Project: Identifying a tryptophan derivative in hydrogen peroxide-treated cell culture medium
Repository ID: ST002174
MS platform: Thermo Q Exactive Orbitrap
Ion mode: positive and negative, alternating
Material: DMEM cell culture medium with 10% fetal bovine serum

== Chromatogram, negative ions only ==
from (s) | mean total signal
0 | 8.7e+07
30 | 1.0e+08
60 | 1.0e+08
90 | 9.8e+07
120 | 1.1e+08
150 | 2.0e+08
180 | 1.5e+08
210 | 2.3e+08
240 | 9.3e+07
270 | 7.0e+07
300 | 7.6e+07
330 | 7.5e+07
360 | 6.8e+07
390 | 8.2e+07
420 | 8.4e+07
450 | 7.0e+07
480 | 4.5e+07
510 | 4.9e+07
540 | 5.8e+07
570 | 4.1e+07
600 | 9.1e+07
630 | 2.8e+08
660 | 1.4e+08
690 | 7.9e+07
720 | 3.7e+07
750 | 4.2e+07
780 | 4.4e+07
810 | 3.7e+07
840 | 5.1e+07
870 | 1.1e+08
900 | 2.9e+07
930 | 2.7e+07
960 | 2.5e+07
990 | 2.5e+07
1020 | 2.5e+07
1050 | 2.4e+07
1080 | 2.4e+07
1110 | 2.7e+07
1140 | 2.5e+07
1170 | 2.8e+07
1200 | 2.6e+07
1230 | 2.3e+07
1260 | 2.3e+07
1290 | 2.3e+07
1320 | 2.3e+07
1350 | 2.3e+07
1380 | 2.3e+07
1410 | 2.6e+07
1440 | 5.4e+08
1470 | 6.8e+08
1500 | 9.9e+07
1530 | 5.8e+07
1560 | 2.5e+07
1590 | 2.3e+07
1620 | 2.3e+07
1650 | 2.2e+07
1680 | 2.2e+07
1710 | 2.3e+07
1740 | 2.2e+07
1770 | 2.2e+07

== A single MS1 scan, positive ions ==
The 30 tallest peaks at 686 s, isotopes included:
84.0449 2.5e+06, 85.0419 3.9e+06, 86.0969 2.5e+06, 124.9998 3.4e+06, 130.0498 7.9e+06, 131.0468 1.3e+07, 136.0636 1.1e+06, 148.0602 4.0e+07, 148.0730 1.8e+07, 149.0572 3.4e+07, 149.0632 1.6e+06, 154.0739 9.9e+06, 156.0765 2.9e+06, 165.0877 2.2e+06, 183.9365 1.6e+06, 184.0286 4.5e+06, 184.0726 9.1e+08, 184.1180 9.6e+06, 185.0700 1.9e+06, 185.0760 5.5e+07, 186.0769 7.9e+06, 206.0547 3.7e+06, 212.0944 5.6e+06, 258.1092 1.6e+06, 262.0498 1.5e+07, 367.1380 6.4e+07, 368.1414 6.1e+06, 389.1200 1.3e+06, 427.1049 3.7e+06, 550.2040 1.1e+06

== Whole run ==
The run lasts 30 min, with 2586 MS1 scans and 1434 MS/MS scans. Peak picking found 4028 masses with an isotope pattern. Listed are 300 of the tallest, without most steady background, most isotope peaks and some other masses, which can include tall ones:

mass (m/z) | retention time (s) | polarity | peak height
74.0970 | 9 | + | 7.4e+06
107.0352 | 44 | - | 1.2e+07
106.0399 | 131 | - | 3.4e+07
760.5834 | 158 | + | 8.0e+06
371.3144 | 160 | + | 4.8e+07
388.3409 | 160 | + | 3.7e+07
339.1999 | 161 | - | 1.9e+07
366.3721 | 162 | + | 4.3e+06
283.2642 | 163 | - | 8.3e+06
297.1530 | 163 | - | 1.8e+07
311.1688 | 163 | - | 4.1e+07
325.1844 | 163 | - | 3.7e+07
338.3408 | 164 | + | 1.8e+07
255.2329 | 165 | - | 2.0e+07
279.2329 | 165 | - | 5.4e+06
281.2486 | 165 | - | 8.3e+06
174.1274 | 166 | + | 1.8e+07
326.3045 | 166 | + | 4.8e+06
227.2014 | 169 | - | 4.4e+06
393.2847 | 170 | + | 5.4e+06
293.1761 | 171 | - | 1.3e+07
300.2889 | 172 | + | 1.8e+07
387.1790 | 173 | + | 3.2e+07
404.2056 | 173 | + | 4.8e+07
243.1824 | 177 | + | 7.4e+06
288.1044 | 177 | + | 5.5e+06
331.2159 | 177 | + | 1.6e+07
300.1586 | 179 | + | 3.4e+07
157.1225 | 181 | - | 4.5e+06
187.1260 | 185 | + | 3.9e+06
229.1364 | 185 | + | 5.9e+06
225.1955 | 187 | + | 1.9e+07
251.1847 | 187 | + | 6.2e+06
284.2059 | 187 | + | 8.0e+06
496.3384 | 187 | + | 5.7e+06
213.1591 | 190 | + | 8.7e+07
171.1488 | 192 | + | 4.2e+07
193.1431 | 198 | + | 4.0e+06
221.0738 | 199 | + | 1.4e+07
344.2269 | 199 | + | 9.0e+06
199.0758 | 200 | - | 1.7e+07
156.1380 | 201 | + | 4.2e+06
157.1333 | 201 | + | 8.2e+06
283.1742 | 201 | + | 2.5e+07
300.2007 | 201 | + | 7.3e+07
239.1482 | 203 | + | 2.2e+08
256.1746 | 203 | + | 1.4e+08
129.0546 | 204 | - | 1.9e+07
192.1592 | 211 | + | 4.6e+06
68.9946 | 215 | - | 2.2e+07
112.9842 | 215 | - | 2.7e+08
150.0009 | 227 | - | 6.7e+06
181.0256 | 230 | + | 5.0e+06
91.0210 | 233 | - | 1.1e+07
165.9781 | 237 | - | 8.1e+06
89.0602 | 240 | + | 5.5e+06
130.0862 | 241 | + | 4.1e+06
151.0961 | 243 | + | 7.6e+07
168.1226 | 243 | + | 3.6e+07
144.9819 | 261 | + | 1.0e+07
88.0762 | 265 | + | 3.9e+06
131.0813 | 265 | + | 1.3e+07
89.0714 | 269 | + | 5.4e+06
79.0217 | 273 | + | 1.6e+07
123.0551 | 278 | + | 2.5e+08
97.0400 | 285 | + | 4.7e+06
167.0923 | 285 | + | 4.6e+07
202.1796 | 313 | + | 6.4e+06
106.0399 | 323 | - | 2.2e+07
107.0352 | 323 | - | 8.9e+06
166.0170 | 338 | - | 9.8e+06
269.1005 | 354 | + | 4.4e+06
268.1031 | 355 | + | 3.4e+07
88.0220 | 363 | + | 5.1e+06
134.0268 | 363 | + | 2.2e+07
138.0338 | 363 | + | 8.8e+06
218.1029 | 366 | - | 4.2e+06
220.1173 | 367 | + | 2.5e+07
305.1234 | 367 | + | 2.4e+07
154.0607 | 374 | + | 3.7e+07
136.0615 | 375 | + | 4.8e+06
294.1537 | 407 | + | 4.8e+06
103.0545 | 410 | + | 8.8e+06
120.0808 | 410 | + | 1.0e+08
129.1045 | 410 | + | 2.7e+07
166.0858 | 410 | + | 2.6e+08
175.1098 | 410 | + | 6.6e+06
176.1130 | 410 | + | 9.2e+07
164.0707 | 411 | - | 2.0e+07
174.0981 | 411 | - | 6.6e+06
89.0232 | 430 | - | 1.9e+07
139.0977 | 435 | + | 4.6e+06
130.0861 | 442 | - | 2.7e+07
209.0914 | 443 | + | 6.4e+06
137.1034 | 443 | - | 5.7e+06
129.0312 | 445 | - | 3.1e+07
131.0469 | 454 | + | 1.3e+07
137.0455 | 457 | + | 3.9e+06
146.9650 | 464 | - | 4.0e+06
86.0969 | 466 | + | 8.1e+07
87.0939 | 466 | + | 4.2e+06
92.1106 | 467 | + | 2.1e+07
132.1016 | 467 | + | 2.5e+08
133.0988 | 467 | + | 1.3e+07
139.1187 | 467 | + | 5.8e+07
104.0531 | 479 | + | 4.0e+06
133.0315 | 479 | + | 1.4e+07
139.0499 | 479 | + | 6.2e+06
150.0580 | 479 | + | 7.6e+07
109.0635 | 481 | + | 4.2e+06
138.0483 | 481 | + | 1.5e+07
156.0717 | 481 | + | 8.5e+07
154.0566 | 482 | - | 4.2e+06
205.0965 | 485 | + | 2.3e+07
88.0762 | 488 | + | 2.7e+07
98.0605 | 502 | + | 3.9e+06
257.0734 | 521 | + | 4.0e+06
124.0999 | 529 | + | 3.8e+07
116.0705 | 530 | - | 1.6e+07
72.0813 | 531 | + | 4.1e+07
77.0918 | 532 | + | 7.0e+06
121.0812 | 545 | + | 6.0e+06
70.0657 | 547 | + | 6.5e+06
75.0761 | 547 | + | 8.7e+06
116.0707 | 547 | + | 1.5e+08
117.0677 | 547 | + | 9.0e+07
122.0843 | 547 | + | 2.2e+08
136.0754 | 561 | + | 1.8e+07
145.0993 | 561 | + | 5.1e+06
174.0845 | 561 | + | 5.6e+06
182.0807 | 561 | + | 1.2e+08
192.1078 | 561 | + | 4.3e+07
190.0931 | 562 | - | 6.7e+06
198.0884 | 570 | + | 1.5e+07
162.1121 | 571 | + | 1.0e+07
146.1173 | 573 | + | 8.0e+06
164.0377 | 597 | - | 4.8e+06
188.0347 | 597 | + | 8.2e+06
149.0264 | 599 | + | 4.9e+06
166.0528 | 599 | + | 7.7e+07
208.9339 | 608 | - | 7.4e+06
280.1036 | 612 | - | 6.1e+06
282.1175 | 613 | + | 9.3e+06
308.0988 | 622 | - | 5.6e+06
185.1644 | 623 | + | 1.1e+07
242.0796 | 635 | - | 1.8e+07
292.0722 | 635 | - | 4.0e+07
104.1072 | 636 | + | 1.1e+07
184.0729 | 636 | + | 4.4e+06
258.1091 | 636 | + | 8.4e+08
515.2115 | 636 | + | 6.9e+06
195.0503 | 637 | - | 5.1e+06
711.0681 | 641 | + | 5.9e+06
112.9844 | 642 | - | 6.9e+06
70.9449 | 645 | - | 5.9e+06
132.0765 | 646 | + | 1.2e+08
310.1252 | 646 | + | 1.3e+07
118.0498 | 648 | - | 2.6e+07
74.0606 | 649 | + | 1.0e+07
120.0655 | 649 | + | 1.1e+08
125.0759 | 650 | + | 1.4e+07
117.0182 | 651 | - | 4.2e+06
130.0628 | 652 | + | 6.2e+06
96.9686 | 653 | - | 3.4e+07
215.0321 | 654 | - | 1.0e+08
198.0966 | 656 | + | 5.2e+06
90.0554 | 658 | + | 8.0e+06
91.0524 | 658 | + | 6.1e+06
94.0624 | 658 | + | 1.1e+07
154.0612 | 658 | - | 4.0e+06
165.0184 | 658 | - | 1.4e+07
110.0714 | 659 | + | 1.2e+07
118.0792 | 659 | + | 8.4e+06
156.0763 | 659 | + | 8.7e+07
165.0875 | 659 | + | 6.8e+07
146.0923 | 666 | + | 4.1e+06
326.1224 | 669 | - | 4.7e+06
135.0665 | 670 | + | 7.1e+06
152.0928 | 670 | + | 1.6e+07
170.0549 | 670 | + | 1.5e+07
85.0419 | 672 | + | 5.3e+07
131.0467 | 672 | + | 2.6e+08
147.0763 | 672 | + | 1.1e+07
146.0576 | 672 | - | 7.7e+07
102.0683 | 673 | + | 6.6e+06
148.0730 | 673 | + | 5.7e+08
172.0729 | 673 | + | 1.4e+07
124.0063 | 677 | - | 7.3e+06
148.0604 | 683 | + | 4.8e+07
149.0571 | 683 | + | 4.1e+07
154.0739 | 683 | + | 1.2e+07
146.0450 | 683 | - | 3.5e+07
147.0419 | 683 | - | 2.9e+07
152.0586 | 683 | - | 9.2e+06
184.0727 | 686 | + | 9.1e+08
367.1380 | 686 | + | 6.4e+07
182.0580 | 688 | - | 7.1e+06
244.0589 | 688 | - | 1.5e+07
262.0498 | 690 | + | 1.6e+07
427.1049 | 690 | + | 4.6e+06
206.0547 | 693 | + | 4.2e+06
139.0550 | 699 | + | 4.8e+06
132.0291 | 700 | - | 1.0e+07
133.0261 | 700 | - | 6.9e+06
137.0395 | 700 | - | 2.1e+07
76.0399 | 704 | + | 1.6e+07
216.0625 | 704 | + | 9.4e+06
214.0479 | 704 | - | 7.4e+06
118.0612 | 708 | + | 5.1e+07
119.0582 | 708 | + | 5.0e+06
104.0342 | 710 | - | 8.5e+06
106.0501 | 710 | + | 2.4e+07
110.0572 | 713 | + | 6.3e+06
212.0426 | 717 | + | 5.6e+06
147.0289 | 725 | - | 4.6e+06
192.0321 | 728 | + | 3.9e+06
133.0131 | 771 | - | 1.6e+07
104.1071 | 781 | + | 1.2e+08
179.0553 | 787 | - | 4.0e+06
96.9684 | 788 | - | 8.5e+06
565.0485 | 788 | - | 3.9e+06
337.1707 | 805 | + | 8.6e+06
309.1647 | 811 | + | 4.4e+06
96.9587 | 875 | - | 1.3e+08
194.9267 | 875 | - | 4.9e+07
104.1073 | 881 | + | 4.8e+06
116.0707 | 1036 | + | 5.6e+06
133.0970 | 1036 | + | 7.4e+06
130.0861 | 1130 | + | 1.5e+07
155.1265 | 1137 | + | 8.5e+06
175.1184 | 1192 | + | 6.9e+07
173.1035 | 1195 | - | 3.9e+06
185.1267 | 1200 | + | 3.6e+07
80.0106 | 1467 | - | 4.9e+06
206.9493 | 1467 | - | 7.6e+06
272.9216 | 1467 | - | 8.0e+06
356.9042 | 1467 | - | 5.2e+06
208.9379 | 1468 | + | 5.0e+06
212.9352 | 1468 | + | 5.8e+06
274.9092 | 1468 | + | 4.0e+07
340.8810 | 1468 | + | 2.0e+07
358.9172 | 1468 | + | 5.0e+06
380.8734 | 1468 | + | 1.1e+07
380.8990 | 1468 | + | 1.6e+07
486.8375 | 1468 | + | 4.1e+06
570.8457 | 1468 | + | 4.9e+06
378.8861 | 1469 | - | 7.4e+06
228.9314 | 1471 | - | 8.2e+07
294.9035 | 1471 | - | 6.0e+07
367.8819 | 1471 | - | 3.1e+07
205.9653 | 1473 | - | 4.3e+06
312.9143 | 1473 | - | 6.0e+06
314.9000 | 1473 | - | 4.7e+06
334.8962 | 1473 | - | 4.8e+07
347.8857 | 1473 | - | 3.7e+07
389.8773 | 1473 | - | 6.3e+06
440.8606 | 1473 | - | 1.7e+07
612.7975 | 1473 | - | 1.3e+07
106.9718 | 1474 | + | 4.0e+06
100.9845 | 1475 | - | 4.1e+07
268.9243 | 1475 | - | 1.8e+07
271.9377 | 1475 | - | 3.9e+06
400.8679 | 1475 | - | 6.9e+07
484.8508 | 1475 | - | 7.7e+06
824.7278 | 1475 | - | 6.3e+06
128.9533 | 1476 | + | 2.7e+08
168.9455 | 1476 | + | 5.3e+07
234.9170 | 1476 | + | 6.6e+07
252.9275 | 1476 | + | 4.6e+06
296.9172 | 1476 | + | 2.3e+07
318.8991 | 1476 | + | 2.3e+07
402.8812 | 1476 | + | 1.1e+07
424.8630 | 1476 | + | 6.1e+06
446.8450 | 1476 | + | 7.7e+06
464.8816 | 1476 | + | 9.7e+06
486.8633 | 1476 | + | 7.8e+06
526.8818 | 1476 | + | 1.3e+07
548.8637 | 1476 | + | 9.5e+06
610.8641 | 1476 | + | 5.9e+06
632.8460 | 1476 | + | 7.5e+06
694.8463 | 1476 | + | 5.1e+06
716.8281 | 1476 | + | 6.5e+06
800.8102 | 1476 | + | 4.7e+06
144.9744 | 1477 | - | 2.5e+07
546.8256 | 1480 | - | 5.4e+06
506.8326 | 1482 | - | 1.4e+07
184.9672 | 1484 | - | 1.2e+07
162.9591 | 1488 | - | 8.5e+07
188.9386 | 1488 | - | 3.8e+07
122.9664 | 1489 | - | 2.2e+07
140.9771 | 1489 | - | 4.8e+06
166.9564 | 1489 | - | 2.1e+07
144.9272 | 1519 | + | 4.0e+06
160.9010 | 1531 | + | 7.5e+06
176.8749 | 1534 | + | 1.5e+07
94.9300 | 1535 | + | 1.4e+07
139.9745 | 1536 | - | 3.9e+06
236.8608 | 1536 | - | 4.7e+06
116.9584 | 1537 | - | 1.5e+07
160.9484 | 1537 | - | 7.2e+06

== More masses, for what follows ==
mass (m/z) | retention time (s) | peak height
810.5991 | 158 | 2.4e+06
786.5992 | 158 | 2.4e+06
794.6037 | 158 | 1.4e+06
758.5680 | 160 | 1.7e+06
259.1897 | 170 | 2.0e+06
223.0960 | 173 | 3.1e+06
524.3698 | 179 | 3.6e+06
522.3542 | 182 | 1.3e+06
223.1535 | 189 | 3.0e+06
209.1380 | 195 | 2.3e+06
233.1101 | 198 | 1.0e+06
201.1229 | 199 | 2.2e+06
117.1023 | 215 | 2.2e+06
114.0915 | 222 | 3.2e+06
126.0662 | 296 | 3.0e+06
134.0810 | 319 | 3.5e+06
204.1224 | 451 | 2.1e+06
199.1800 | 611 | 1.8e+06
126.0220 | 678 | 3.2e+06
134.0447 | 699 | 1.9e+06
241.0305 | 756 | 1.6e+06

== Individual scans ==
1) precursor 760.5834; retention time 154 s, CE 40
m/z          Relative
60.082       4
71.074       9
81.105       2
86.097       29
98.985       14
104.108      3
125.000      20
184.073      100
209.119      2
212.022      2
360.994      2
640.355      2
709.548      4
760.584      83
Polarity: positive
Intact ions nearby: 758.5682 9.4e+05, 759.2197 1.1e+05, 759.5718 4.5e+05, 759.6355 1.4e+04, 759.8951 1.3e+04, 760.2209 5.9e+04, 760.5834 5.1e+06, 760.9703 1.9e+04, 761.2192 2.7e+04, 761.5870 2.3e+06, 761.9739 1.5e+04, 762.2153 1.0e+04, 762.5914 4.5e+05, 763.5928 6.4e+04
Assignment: [M+H]+ of PC 34:1, C42H82NO8P (rule-based lipid annotation). Sum composition; the individual chains are not resolved.
Peak formulas, by exact mass:
  760.584 precursor
  184.073 C5H15NO4P+
  125.000 C2H6O4P+
  98.985 H4O4P+
  86.097 C5H12N+
  60.082 C3H10N+

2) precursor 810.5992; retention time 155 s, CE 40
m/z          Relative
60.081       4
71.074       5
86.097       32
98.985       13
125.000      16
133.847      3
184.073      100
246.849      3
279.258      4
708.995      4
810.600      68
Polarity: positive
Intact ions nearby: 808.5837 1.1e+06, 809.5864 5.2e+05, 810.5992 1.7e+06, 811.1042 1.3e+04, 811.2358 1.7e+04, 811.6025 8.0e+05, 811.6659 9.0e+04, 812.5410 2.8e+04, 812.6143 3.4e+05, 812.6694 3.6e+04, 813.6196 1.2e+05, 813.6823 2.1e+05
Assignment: Fragments are those of a phosphatidylcholine. Mass fits PC 38:4, C46H84NO8P, as [M+H]+.
Peak formulas, by exact mass:
  810.600 precursor
  184.073 C5H15NO4P+
  125.000 C2H6O4P+
  98.985 H4O4P+
  86.097 C5H12N+
  60.081 C3H10N+

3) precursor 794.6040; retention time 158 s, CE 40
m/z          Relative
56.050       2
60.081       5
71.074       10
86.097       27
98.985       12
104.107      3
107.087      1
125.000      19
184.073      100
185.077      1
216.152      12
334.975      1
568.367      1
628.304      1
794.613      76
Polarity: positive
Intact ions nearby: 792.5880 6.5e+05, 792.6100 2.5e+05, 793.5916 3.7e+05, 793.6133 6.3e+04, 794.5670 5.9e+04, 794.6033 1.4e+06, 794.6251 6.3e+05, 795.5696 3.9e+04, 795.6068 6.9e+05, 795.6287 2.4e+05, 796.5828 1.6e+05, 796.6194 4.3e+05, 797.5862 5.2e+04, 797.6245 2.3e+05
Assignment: ether phosphatidylcholine; PC O-38:5; C46H84NO7P; [M+H]+.
Peak formulas, by exact mass:
  794.613 precursor
  184.073 C5H15NO4P+
  125.000 C2H6O4P+
  98.985 H4O4P+
  86.097 C5H12N+
  60.081 C3H10N+

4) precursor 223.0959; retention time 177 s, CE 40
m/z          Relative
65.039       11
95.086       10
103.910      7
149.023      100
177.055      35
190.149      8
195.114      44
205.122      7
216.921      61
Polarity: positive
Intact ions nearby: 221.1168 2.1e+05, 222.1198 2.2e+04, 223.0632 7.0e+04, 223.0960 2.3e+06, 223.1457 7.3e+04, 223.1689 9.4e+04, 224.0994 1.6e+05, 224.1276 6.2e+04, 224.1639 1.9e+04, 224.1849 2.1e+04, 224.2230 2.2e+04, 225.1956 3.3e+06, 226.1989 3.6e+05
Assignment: [M+H]+ of C12H14O4; best candidate, uncertain: Diethyl phthalate, CCOC(=O)c1ccccc1C(=O)OCC. Likely class: Benzene and substituted derivatives.
Candidates for C12H14O4 [M+H]+, with the chance of each:
  Diethyl phthalate, CCOC(=O)c1ccccc1C(=O)OCC 55%
  Monobutyl phthalate, CCCCOC(=O)c1ccccc1C(=O)O 4%
  other 41%
Peak formulas, by exact mass:
  177.055 C10H9O3+ (C2H6O lost)
  149.023 C8H5O3+ (C4H10O lost)
  95.086 C7H11+
  65.039 C5H5+

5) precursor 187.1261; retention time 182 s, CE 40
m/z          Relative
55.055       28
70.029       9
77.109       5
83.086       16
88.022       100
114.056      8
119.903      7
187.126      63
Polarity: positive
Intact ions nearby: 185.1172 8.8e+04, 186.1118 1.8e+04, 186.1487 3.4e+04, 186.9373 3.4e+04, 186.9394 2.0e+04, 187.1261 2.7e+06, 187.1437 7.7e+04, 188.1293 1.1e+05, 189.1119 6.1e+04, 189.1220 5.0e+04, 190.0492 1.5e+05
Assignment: Likely 3-cyclohexyl-1,1-dimethylthiourea, CN(C)C(=S)NC1CCCCC1 (C9H18N2S, [M+H]+).
Candidates for C9H18N2S [M+H]+, with the chance of each:
  3-cyclohexyl-1,1-dimethylthiourea, CN(C)C(=S)NC1CCCCC1 75%
  other 25%
Peak formulas, by exact mass:
  187.126 precursor
  88.022 C3H6NS+ (C6H13N lost)
  83.086 C6H11+ (*C1CCCCC1)
  55.055 C4H7+

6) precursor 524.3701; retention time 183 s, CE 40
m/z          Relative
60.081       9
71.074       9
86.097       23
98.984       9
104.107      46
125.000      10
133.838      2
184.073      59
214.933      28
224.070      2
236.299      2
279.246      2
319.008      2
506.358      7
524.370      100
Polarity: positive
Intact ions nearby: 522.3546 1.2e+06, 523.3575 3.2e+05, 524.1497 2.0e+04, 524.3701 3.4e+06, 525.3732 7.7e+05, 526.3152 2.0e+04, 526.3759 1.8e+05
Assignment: Fragments are those of a lysophosphatidylcholine. Mass fits LPC 18:0, C26H54NO7P, as [M+H]+.
Peak formulas, by exact mass:
  524.370 precursor
  184.073 C5H15NO4P+
  125.000 C2H6O4P+
  104.107 C5H14NO+
  98.984 H4O4P+
  86.097 C5H12N+
  60.081 C3H10N+

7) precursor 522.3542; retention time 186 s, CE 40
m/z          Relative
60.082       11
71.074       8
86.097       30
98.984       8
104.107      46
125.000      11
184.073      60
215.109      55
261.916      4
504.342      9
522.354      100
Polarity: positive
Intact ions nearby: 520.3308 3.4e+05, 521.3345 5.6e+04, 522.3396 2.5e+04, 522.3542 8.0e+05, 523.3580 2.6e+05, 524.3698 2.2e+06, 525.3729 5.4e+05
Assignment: [M+H]+ of LPC 18:1, C26H52NO7P (rule-based lipid annotation). The chain is known only by its carbons and double bonds.
Peak formulas, by exact mass:
  522.354 precursor
  184.073 C5H15NO4P+
  125.000 C2H6O4P+
  104.107 C5H14NO+
  98.984 H4O4P+
  86.097 C5H12N+
  60.082 C3H10N+

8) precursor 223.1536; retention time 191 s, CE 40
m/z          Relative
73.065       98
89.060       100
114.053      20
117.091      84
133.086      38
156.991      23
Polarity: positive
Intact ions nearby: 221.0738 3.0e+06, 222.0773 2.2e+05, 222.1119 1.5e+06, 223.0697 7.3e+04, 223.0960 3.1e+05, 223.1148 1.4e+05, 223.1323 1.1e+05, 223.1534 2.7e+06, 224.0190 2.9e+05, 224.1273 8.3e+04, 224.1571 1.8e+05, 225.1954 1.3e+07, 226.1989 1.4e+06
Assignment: Likely 3,6,9,12-Tetraoxatetradecan-1-ol, CCOCCOCCOCCOCCO (C10H22O5, [M+H]+). Likely class: Organooxygen compounds.
Candidates for C10H22O5 [M+H]+, with the chance of each:
  3,6,9,12-Tetraoxatetradecan-1-ol, CCOCCOCCOCCOCCO 80%
  other 20%
Peak formulas, by exact mass:
  133.086 C6H13O3+ (C4H10O2 lost)
  117.091 C6H13O2+ (*CCOCCOCC)
  89.060 C4H9O2+
  73.065 C4H9O+ (*CCOCC)

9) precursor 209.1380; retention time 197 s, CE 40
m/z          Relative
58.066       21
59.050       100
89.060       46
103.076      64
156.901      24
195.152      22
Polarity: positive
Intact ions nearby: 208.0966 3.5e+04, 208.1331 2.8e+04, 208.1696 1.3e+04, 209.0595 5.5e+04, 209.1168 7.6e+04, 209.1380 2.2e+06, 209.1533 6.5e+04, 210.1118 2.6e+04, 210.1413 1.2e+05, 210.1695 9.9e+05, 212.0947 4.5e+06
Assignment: Likely COCCOCCOCCOCCO (C9H20O5, [M+H]+). Likely class: Organooxygen compounds.
Candidates for C9H20O5 [M+H]+, with the chance of each:
  COCCOCCOCCOCCO 80%
  other 20%
Peak formulas, by exact mass:
  103.076 C5H11O2+ (*CCOCCOC)
  89.060 C4H9O2+
  59.050 C3H7O+

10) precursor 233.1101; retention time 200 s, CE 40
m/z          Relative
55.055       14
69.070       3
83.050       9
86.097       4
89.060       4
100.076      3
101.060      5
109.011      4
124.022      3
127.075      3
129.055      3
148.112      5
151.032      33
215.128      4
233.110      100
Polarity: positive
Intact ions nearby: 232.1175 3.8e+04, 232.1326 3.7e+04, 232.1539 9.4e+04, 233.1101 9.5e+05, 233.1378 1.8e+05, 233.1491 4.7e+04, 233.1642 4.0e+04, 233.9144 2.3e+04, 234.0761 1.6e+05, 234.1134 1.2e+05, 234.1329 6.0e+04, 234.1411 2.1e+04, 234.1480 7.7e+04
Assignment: [M+H]+ of C13H16N2S; best candidate, uncertain: N-Cyclohexyl-1,3-benzothiazol-2-amine, c1ccc2sc(NC3CCCCC3)nc2c1. The call may need more than this one scan.
Candidates for C13H16N2S [M+H]+, with the chance of each:
  N-Cyclohexyl-1,3-benzothiazol-2-amine, c1ccc2sc(NC3CCCCC3)nc2c1 53%
  other 47%
Peak formulas, by exact mass:
  233.110 precursor
  151.032 C7H7N2S+ (C6H10 lost)
  148.112 C10H14N+ (C3H3NS lost)
  124.022 C6H6NS+
  109.011 C6H5S+
  86.097 C5H12N+
  69.070 C5H9+
  55.055 C4H7+

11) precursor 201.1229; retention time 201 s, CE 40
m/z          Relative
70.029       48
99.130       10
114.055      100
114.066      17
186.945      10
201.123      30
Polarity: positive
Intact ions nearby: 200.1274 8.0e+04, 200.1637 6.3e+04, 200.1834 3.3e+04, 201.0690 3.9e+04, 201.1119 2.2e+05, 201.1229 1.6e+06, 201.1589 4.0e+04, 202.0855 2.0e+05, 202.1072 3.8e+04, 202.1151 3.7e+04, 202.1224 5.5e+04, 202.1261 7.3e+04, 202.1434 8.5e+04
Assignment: [M+H]+ of C9H16N2O3; best candidate, uncertain: dimorpholin-4-ylmethanone, O=C(N1CCOCC1)N1CCOCC1. Likely class: Oxazinanes.
Candidates for C9H16N2O3 [M+H]+, with the chance of each:
  dimorpholin-4-ylmethanone, O=C(N1CCOCC1)N1CCOCC1 66%
  other 34%
Peak formulas, by exact mass:
  201.123 precursor
  114.055 C5H8NO2+ (C4H9NO lost)
  70.029 C3H4NO+

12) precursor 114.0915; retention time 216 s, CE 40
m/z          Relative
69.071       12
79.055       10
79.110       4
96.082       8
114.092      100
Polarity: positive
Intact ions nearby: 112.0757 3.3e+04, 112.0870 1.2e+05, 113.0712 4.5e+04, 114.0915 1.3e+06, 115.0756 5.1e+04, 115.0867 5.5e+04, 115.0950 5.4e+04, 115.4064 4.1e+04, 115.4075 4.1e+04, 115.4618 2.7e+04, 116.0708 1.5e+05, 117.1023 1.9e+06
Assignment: [M+H]+ of C6H11NO; best candidate, uncertain: Caprolactam, OC1=NCCCCC1.
Candidates for C6H11NO [M+H]+, with the chance of each:
  Caprolactam, OC1=NCCCCC1 69%
  other 31%
Peak formulas, by exact mass:
  114.092 precursor
  96.082 C6H10N+ (H2O lost)
  79.055 C6H7+ (H2O + NH3 lost)
  69.071 C5H9+ (CH3NO lost)

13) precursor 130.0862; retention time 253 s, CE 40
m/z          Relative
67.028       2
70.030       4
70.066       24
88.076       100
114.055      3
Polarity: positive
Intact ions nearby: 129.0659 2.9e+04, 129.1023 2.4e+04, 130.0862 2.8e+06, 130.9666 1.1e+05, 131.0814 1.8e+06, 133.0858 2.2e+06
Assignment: Likely CC(=O)N1CCOCC1 (C6H11NO2, [M+H]+).
Candidates for C6H11NO2 [M+H]+, with the chance of each:
  CC(=O)N1CCOCC1 73%
  other 27%
Peak formulas, by exact mass:
  88.076 C4H10NO+ (C2H2O lost)
  70.066 C4H8N+ (C2H4O2 lost)

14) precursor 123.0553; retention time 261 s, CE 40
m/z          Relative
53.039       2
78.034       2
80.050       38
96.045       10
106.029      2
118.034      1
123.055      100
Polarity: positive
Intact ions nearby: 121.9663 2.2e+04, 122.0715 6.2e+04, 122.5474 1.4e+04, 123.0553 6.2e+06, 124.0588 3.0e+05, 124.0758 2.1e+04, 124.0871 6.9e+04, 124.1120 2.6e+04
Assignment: [M+H]+, C6H6N2O, NC(=O)c1cccnc1, Nicotinamide [level 2] A positional isomer or stereoisomer could give the same spectrum. Compound class: Organoheterocyclic compounds / Pyridines and derivatives.
Peak formulas, by exact mass:
  123.055 precursor
  106.029 C6H4NO+ (NH3 lost)
  96.045 C5H6NO+ (HCN lost)
  80.050 C5H6N+ (HNCO lost)
  78.034 C5H4N+ (CH3NO lost)
  53.039 C4H5+ (C2H2N2O lost)

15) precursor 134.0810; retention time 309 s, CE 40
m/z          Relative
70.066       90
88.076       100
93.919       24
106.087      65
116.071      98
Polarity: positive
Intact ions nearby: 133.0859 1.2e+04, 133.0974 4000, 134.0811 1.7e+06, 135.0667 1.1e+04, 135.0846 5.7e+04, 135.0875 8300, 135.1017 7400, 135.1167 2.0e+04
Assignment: N,N-Bis(2-hydroxyethyl)formamide, O=CN(CCO)CCO or a close isomer (C5H11NO3, [M+H]+). Likely class: Carboxylic acids and derivatives.
Candidates for C5H11NO3 [M+H]+, with the chance of each:
  N,N-Bis(2-hydroxyethyl)formamide, O=CN(CCO)CCO 30%
  other 70%
Peak formulas, by exact mass:
  116.071 C5H10NO2+ (H2O lost)
  106.087 C4H12NO2+ (CO lost)
  88.076 C4H10NO+ (CH2O2 lost)
  70.066 C4H8N+ (CH2O2 + H2O lost)

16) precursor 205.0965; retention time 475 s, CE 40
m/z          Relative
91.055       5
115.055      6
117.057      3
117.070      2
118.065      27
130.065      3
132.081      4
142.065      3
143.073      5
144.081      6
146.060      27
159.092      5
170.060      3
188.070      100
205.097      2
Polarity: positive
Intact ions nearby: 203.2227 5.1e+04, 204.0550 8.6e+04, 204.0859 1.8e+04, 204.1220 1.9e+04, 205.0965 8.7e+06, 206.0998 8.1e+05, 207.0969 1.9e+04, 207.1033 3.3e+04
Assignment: Likely Tryptophan, NC(Cc1c[nH]c2ccccc12)C(=O)O (C11H12N2O2, [M+H]+).
Candidates for C11H12N2O2 [M+H]+, with the chance of each:
  Tryptophan, NC(Cc1c[nH]c2ccccc12)C(=O)O 85%
  other 15%
Peak formulas, by exact mass:
  205.097 precursor
  188.070 C11H10NO2+ (NH3 lost)
  159.092 C10H11N2+ tryptophan immonium
  146.060 C9H8NO+ (C2H5NO lost)
  144.081 C10H10N+ (CH3NO2 lost)
  132.081 C9H10N+ (*Cc1c[nH]c2ccccc12)
  118.065 C8H8N+ (*c1c[nH]c2ccccc12)
  115.055 C9H7+ (C2H6N2O2 lost)
  91.055 C7H7+

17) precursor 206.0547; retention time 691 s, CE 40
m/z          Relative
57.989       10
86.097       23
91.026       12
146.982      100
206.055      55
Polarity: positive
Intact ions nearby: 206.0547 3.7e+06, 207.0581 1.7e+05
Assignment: [M+Na]+ of C5H14NO4P; best candidate, uncertain: Phosphocholine, C[N+](C)(C)CCOP(=O)([O-])O.
Candidates for C5H14NO4P [M+Na]+, with the chance of each:
  Phosphocholine, C[N+](C)(C)CCOP(=O)([O-])O 58%
  [(1R)-1-hydroxy-2-(trimethylamino)ethyl]phosphonate, C[N+](C)(C)CC(O)P(=O)([O-])O 3%
  other 39%
Peak formulas, by exact mass:
  206.055 precursor
  146.982 C2H5NaO4P+ (C3H9N lost)
  86.097 C5H12N+

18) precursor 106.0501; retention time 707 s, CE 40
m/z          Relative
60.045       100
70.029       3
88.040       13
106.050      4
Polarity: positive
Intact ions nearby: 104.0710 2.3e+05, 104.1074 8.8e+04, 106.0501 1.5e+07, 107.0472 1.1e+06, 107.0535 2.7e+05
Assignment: Best structure, with high confidence: SERINE, NC(CO)C(=O)O (C3H7NO3, [M+H]+). Likely class: Carboxylic acids and derivatives.
Candidates for C3H7NO3 [M+H]+, with the chance of each:
  SERINE, NC(CO)C(=O)O 92%
  other 8%
Peak formulas, by exact mass:
  106.050 precursor
  88.040 C3H6NO2+ (H2O lost)
  60.045 C2H6NO+ (CH2O2 lost)

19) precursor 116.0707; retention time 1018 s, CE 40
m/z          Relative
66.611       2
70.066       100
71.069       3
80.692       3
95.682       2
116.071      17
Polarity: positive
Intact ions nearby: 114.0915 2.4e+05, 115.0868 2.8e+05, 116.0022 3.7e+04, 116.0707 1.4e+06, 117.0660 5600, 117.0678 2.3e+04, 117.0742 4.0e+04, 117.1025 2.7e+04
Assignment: Best structure, with high confidence: Proline, O=C(O)C1CCCN1 (C5H9NO2, [M+H]+). Likely class: Carboxylic acids and derivatives.
Candidates for C5H9NO2 [M+H]+, with the chance of each:
  Proline, O=C(O)C1CCCN1 92%
  other 8%
Peak formulas, by exact mass:
  116.071 precursor
  70.066 C4H8N+ pyrrolinium (proline/pyrrolidine immonium)

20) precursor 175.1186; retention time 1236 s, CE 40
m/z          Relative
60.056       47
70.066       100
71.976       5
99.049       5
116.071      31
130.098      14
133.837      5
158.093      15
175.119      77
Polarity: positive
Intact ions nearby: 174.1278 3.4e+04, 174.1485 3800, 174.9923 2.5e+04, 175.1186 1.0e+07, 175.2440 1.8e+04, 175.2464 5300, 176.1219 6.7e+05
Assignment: Level 2: Arginine | C6H14N4O2 | [M+H]+ | N=C(N)NCCCC(N)C(=O)O.
Peak formulas, by exact mass:
  175.119 precursor
  158.093 C6H12N3O2+ (NH3 lost)
  130.098 C5H12N3O+ (CH3NO lost)
  116.071 C5H10NO2+ (*CCCC(N)C(=O)O)
  70.066 C4H8N+

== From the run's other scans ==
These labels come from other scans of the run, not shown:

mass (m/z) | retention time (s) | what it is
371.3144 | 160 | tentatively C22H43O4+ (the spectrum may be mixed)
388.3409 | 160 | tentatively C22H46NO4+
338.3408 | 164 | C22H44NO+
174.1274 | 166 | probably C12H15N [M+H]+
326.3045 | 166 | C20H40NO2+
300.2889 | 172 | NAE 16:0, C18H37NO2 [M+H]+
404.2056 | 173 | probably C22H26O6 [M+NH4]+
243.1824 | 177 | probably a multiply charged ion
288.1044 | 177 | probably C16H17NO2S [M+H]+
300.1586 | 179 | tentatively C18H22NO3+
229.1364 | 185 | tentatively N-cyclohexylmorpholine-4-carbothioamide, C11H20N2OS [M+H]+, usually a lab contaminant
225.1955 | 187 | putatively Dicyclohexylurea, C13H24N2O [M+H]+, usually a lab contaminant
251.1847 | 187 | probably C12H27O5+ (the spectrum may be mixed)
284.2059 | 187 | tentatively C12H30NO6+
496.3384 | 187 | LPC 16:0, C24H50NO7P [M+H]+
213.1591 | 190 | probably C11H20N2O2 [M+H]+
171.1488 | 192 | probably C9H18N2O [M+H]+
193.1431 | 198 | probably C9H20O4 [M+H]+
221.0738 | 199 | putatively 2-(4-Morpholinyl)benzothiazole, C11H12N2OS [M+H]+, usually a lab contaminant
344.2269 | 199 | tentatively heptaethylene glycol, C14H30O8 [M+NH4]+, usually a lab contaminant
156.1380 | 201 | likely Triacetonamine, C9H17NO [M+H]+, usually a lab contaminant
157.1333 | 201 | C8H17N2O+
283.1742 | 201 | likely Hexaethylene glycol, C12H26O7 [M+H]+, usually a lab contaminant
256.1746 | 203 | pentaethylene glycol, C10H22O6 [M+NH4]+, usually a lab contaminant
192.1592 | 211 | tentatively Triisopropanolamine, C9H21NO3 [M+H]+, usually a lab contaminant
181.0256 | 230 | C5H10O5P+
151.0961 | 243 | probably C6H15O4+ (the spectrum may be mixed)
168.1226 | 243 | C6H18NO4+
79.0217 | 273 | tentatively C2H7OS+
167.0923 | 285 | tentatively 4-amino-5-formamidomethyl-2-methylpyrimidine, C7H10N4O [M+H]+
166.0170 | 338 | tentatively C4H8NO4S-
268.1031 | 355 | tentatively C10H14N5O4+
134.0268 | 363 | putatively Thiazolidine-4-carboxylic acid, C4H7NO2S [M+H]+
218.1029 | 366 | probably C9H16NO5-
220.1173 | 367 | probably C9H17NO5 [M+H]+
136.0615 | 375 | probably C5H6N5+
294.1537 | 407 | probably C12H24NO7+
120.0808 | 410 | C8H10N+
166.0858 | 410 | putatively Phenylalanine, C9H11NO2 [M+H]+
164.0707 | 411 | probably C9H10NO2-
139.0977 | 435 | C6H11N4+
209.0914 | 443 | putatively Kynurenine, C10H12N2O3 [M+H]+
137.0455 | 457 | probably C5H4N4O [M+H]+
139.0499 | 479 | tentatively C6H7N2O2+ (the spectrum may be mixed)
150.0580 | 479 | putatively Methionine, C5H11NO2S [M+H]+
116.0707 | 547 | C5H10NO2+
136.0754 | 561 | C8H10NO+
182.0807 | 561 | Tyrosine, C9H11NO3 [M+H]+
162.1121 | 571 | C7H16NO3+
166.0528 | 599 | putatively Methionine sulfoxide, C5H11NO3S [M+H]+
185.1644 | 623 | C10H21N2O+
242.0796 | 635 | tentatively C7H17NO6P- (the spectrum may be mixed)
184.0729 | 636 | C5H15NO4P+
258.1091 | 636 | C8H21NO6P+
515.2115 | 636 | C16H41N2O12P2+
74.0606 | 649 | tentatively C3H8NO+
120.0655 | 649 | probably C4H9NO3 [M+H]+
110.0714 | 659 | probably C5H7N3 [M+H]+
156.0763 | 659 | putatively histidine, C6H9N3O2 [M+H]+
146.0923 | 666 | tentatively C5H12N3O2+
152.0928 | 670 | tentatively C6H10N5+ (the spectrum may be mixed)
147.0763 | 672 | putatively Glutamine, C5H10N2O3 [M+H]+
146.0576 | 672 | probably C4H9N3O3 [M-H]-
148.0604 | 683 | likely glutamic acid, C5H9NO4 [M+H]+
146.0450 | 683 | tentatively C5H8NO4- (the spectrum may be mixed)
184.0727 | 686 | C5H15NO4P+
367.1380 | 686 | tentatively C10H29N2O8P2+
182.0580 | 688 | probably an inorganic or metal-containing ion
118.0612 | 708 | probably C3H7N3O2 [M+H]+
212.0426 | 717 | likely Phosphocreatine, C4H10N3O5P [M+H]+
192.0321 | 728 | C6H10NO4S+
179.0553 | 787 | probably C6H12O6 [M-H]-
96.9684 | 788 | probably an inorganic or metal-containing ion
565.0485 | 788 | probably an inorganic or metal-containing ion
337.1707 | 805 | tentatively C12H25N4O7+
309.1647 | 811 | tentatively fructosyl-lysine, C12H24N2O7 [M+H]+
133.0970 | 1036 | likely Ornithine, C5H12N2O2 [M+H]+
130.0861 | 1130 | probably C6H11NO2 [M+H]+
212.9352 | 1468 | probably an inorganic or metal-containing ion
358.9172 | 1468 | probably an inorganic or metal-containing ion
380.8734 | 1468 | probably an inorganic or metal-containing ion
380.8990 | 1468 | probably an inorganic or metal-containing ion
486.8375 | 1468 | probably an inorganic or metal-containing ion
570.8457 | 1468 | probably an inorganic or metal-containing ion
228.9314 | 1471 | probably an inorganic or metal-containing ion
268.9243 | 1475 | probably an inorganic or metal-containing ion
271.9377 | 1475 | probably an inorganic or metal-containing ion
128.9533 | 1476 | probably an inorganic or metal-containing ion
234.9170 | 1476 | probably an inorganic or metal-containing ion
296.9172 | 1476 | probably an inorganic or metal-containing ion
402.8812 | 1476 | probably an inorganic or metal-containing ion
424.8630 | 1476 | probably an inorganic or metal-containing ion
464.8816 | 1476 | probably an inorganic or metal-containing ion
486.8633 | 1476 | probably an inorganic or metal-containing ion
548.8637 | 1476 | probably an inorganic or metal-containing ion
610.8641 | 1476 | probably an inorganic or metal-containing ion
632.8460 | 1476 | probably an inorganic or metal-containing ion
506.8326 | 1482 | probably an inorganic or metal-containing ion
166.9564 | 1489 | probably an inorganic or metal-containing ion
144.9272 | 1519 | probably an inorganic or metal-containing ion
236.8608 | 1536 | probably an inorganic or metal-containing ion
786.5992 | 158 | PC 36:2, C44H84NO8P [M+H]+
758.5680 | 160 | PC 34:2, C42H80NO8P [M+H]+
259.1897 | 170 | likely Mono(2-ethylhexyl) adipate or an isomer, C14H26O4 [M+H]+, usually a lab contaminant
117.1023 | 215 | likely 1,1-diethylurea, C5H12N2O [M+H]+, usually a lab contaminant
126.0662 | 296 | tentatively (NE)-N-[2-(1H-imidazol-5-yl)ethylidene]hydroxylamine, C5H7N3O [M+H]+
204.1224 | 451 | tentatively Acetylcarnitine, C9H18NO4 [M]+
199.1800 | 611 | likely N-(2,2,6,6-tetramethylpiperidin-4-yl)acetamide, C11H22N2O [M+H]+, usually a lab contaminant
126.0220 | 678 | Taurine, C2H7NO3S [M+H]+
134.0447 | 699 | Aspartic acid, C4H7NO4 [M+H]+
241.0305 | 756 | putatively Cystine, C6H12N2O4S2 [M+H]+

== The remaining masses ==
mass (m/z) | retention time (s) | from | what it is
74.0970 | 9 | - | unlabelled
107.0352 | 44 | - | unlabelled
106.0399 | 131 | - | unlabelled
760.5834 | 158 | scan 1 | PC 34:1, C42H82NO8P [M+H]+
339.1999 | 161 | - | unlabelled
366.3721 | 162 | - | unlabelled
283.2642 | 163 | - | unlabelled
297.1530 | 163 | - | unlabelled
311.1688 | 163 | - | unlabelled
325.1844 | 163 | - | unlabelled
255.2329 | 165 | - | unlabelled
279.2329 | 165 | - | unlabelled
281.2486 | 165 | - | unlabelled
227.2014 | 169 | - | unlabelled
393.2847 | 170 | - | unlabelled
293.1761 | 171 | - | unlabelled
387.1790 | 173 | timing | probably [M+H]+ of the molecule that gives 404.2056 (C22H26O6)
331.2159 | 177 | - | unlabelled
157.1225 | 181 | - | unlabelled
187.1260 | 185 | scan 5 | likely 3-cyclohexyl-1,1-dimethylthiourea, C9H18N2S [M+H]+
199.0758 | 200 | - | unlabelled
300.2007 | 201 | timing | probably [M+NH4]+ of the molecule that gives 283.1742 (likely Hexaethylene glycol), usually a lab contaminant
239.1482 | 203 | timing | probably [M+H]+ of the molecule that gives 256.1746 (pentaethylene glycol), usually a lab contaminant
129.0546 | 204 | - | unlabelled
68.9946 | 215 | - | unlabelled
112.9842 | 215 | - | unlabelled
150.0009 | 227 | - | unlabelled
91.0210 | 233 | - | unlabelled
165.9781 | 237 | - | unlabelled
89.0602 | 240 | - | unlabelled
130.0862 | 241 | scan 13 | likely CC(=O)N1CCOCC1, C6H11NO2 [M+H]+, though it lies in a PEG-type series
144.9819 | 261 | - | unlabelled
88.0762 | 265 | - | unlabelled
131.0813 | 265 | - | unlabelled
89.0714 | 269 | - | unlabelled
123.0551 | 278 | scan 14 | putatively Nicotinamide, C6H6N2O [M+H]+
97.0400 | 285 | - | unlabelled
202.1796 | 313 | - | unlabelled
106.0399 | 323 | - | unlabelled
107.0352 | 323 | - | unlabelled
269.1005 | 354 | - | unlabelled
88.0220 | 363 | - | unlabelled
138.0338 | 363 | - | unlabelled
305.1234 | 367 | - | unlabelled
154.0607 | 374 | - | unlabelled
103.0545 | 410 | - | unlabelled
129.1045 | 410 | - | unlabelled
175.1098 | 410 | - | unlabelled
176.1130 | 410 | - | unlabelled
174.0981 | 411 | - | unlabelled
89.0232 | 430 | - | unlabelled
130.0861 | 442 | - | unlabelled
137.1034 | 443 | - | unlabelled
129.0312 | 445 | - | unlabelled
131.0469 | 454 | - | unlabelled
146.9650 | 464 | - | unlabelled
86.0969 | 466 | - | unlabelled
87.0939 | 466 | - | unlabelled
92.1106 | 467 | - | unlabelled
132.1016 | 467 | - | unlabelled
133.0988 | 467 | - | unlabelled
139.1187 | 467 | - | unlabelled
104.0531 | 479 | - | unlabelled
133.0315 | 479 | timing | probably [M+H-NH3]+ of the molecule that gives 150.0580 (putatively Methionine)
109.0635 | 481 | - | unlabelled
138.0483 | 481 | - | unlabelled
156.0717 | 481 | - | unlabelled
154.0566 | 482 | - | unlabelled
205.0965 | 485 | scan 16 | likely Tryptophan, C11H12N2O2 [M+H]+
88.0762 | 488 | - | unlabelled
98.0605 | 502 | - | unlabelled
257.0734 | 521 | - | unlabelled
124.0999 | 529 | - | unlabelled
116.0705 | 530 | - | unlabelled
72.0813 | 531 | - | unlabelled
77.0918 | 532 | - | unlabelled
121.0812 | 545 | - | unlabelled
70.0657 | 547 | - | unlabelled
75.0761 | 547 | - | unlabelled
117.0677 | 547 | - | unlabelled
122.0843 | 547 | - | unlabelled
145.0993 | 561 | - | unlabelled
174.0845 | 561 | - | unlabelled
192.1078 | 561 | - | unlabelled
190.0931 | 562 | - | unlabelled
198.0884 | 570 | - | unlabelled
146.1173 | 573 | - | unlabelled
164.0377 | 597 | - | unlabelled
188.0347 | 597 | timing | probably [M+Na]+ of the molecule that gives 166.0528 (putatively Methionine sulfoxide)
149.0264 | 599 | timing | probably [M+H-NH3]+ of the molecule that gives 166.0528 (putatively Methionine sulfoxide)
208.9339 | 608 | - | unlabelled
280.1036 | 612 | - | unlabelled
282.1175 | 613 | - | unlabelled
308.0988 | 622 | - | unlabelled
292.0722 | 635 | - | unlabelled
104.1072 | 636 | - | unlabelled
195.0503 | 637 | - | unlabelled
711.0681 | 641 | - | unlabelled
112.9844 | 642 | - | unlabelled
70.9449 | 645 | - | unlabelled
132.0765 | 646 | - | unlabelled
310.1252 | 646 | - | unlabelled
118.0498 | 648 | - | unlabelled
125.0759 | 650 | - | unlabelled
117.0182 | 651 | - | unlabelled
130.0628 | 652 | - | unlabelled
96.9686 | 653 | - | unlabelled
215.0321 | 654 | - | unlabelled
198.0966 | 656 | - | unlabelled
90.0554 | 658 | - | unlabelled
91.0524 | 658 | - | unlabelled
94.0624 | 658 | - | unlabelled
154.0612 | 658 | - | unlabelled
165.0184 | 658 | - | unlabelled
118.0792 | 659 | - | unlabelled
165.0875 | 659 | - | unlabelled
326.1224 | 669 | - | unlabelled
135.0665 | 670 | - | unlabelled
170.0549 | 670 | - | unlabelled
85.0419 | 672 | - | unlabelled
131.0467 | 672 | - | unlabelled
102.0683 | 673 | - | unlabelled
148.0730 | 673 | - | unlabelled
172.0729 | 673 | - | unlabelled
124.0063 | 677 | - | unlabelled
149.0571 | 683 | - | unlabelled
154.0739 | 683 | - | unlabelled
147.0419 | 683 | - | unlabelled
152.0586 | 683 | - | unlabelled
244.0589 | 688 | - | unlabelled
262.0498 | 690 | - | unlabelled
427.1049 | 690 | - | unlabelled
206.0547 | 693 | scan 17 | tentatively Phosphocholine, C5H14NO4P [M+Na]+
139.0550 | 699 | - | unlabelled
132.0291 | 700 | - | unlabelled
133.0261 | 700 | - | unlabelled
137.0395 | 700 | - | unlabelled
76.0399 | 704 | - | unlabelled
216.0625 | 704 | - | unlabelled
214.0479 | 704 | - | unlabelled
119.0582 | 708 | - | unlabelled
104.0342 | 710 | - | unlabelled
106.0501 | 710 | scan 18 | SERINE, C3H7NO3 [M+H]+
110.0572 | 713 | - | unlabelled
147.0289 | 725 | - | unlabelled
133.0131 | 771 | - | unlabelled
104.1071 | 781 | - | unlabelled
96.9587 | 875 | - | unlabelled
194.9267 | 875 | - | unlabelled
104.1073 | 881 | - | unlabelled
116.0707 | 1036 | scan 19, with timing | Proline, C5H9NO2 [M+H]+, though it may just be [M+H-NH3]+ of the molecule that gives 133.0970 (likely Ornithine)
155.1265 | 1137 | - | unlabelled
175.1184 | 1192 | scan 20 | putatively Arginine, C6H14N4O2 [M+H]+
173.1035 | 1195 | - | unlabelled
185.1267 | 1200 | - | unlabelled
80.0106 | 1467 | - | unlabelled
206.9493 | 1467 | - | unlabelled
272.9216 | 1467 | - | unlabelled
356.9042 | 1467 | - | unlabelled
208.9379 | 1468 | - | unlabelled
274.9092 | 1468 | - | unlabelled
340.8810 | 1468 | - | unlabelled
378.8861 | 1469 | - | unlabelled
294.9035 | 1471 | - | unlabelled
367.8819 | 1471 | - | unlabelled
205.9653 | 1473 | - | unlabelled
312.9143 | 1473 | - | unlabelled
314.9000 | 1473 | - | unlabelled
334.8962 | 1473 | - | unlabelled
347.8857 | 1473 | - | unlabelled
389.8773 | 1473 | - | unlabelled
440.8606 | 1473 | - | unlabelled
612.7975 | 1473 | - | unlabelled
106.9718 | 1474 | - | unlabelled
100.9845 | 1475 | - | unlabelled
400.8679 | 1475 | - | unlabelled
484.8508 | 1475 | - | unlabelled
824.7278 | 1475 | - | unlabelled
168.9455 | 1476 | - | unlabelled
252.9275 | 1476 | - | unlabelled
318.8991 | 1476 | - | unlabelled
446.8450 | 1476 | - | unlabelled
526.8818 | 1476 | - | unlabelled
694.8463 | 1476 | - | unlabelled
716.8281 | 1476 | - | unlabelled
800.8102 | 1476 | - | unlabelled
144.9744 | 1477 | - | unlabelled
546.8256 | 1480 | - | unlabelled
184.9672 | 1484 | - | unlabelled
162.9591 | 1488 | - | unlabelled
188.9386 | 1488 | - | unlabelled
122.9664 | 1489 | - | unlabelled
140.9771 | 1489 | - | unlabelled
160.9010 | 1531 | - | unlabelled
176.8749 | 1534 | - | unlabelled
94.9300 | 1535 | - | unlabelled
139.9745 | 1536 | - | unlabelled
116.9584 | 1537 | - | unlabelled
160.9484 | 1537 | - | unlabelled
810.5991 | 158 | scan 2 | PC 38:4, C46H84NO8P [M+H]+
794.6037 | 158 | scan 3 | PC O-38:5, C46H84NO7P [M+H]+
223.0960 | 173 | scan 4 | tentatively Diethyl phthalate, C12H14O4 [M+H]+, usually a lab contaminant
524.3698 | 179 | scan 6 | LPC 18:0, C26H54NO7P [M+H]+
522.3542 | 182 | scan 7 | LPC 18:1, C26H52NO7P [M+H]+
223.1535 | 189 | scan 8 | likely 3,6,9,12-Tetraoxatetradecan-1-ol, C10H22O5 [M+H]+, usually a lab contaminant
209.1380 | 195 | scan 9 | likely COCCOCCOCCOCCO, C9H20O5 [M+H]+, usually a lab contaminant
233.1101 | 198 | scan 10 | tentatively N-Cyclohexyl-1,3-benzothiazol-2-amine, C13H16N2S [M+H]+, usually a lab contaminant
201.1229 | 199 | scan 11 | tentatively dimorpholin-4-ylmethanone, C9H16N2O3 [M+H]+, usually a lab contaminant
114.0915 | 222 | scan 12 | tentatively Caprolactam, C6H11NO [M+H]+, usually a lab contaminant
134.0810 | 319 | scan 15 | N,N-Bis(2-hydroxyethyl)formamide or an isomer, C5H11NO3 [M+H]+, usually a lab contaminant

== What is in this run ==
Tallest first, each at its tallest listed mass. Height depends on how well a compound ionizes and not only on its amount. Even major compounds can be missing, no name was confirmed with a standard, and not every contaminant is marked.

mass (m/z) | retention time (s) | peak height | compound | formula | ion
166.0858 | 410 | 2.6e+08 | putatively Phenylalanine | C9H11NO2 | [M+H]+
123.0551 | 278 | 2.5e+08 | putatively Nicotinamide | C6H6N2O | [M+H]+
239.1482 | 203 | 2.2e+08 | pentaethylene glycol, usually a lab contaminant | C10H22O6 | probably [M+H]+
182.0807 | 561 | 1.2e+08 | Tyrosine | C9H11NO3 | [M+H]+
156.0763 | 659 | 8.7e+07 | putatively histidine | C6H9N3O2 | [M+H]+
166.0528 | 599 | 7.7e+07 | putatively Methionine sulfoxide | C5H11NO3S | [M+H]+
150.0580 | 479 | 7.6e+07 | putatively Methionine | C5H11NO2S | [M+H]+
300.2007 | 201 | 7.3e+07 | likely Hexaethylene glycol, usually a lab contaminant | C12H26O7 | probably [M+NH4]+
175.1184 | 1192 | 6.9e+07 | putatively Arginine | C6H14N4O2 | [M+H]+
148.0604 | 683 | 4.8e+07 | likely glutamic acid | C5H9NO4 | [M+H]+
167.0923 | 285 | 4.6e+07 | tentatively 4-amino-5-formamidomethyl-2-methylpyrimidine | C7H10N4O | [M+H]+
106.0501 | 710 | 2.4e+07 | SERINE | C3H7NO3 | [M+H]+
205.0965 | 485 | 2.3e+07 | likely Tryptophan | C11H12N2O2 | [M+H]+
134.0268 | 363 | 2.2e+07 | putatively Thiazolidine-4-carboxylic acid | C4H7NO2S | [M+H]+
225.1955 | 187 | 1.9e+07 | putatively Dicyclohexylurea, usually a lab contaminant | C13H24N2O | [M+H]+
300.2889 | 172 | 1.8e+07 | NAE 16:0 | C18H37NO2 | [M+H]+
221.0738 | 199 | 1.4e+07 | putatively 2-(4-Morpholinyl)benzothiazole, usually a lab contaminant | C11H12N2OS | [M+H]+
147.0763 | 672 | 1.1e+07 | putatively Glutamine | C5H10N2O3 | [M+H]+
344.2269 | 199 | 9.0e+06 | tentatively heptaethylene glycol, usually a lab contaminant | C14H30O8 | [M+NH4]+
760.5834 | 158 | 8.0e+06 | PC 34:1 | C42H82NO8P | [M+H]+
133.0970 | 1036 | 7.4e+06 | likely Ornithine | C5H12N2O2 | [M+H]+
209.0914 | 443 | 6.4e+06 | putatively Kynurenine | C10H12N2O3 | [M+H]+
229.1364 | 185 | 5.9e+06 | tentatively N-cyclohexylmorpholine-4-carbothioamide, usually a lab contaminant | C11H20N2OS | [M+H]+
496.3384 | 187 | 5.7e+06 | LPC 16:0 | C24H50NO7P | [M+H]+
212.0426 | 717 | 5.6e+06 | likely Phosphocreatine | C4H10N3O5P | [M+H]+
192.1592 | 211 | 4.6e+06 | tentatively Triisopropanolamine, usually a lab contaminant | C9H21NO3 | [M+H]+
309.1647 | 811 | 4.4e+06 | tentatively fructosyl-lysine | C12H24N2O7 | [M+H]+
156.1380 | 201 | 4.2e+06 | likely Triacetonamine, usually a lab contaminant | C9H17NO | [M+H]+
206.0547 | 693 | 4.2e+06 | tentatively Phosphocholine | C5H14NO4P | [M+Na]+
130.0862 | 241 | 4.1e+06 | likely CC(=O)N1CCOCC1 | C6H11NO2 | [M+H]+
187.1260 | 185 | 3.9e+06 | likely 3-cyclohexyl-1,1-dimethylthiourea | C9H18N2S | [M+H]+
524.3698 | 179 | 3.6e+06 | LPC 18:0 | C26H54NO7P | [M+H]+
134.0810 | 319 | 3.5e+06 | N,N-Bis(2-hydroxyethyl)formamide or an isomer, usually a lab contaminant | C5H11NO3 | [M+H]+
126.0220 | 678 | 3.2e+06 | Taurine | C2H7NO3S | [M+H]+
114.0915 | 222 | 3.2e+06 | tentatively Caprolactam, usually a lab contaminant | C6H11NO | [M+H]+
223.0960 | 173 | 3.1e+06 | tentatively Diethyl phthalate, usually a lab contaminant | C12H14O4 | [M+H]+
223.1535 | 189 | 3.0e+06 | likely 3,6,9,12-Tetraoxatetradecan-1-ol, usually a lab contaminant | C10H22O5 | [M+H]+
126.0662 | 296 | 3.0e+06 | tentatively (NE)-N-[2-(1H-imidazol-5-yl)ethylidene]hydroxylamine | C5H7N3O | [M+H]+
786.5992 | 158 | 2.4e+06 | PC 36:2 | C44H84NO8P | [M+H]+
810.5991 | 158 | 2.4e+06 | PC 38:4 | C46H84NO8P | [M+H]+
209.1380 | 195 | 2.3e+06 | likely COCCOCCOCCOCCO, usually a lab contaminant | C9H20O5 | [M+H]+
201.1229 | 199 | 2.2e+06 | tentatively dimorpholin-4-ylmethanone, usually a lab contaminant | C9H16N2O3 | [M+H]+
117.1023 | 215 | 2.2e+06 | likely 1,1-diethylurea, usually a lab contaminant | C5H12N2O | [M+H]+
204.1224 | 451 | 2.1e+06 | tentatively Acetylcarnitine | C9H18NO4 | [M]+
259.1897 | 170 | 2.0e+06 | likely Mono(2-ethylhexyl) adipate or an isomer, usually a lab contaminant | C14H26O4 | [M+H]+
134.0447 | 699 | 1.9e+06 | Aspartic acid | C4H7NO4 | [M+H]+
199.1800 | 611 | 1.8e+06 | likely N-(2,2,6,6-tetramethylpiperidin-4-yl)acetamide, usually a lab contaminant | C11H22N2O | [M+H]+
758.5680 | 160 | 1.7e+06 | PC 34:2 | C42H80NO8P | [M+H]+
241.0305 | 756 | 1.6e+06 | putatively Cystine | C6H12N2O4S2 | [M+H]+
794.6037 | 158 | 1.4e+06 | PC O-38:5 | C46H84NO7P | [M+H]+
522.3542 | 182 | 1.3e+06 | LPC 18:1 | C26H52NO7P | [M+H]+
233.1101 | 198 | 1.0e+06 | tentatively N-Cyclohexyl-1,3-benzothiazol-2-amine, usually a lab contaminant | C13H16N2S | [M+H]+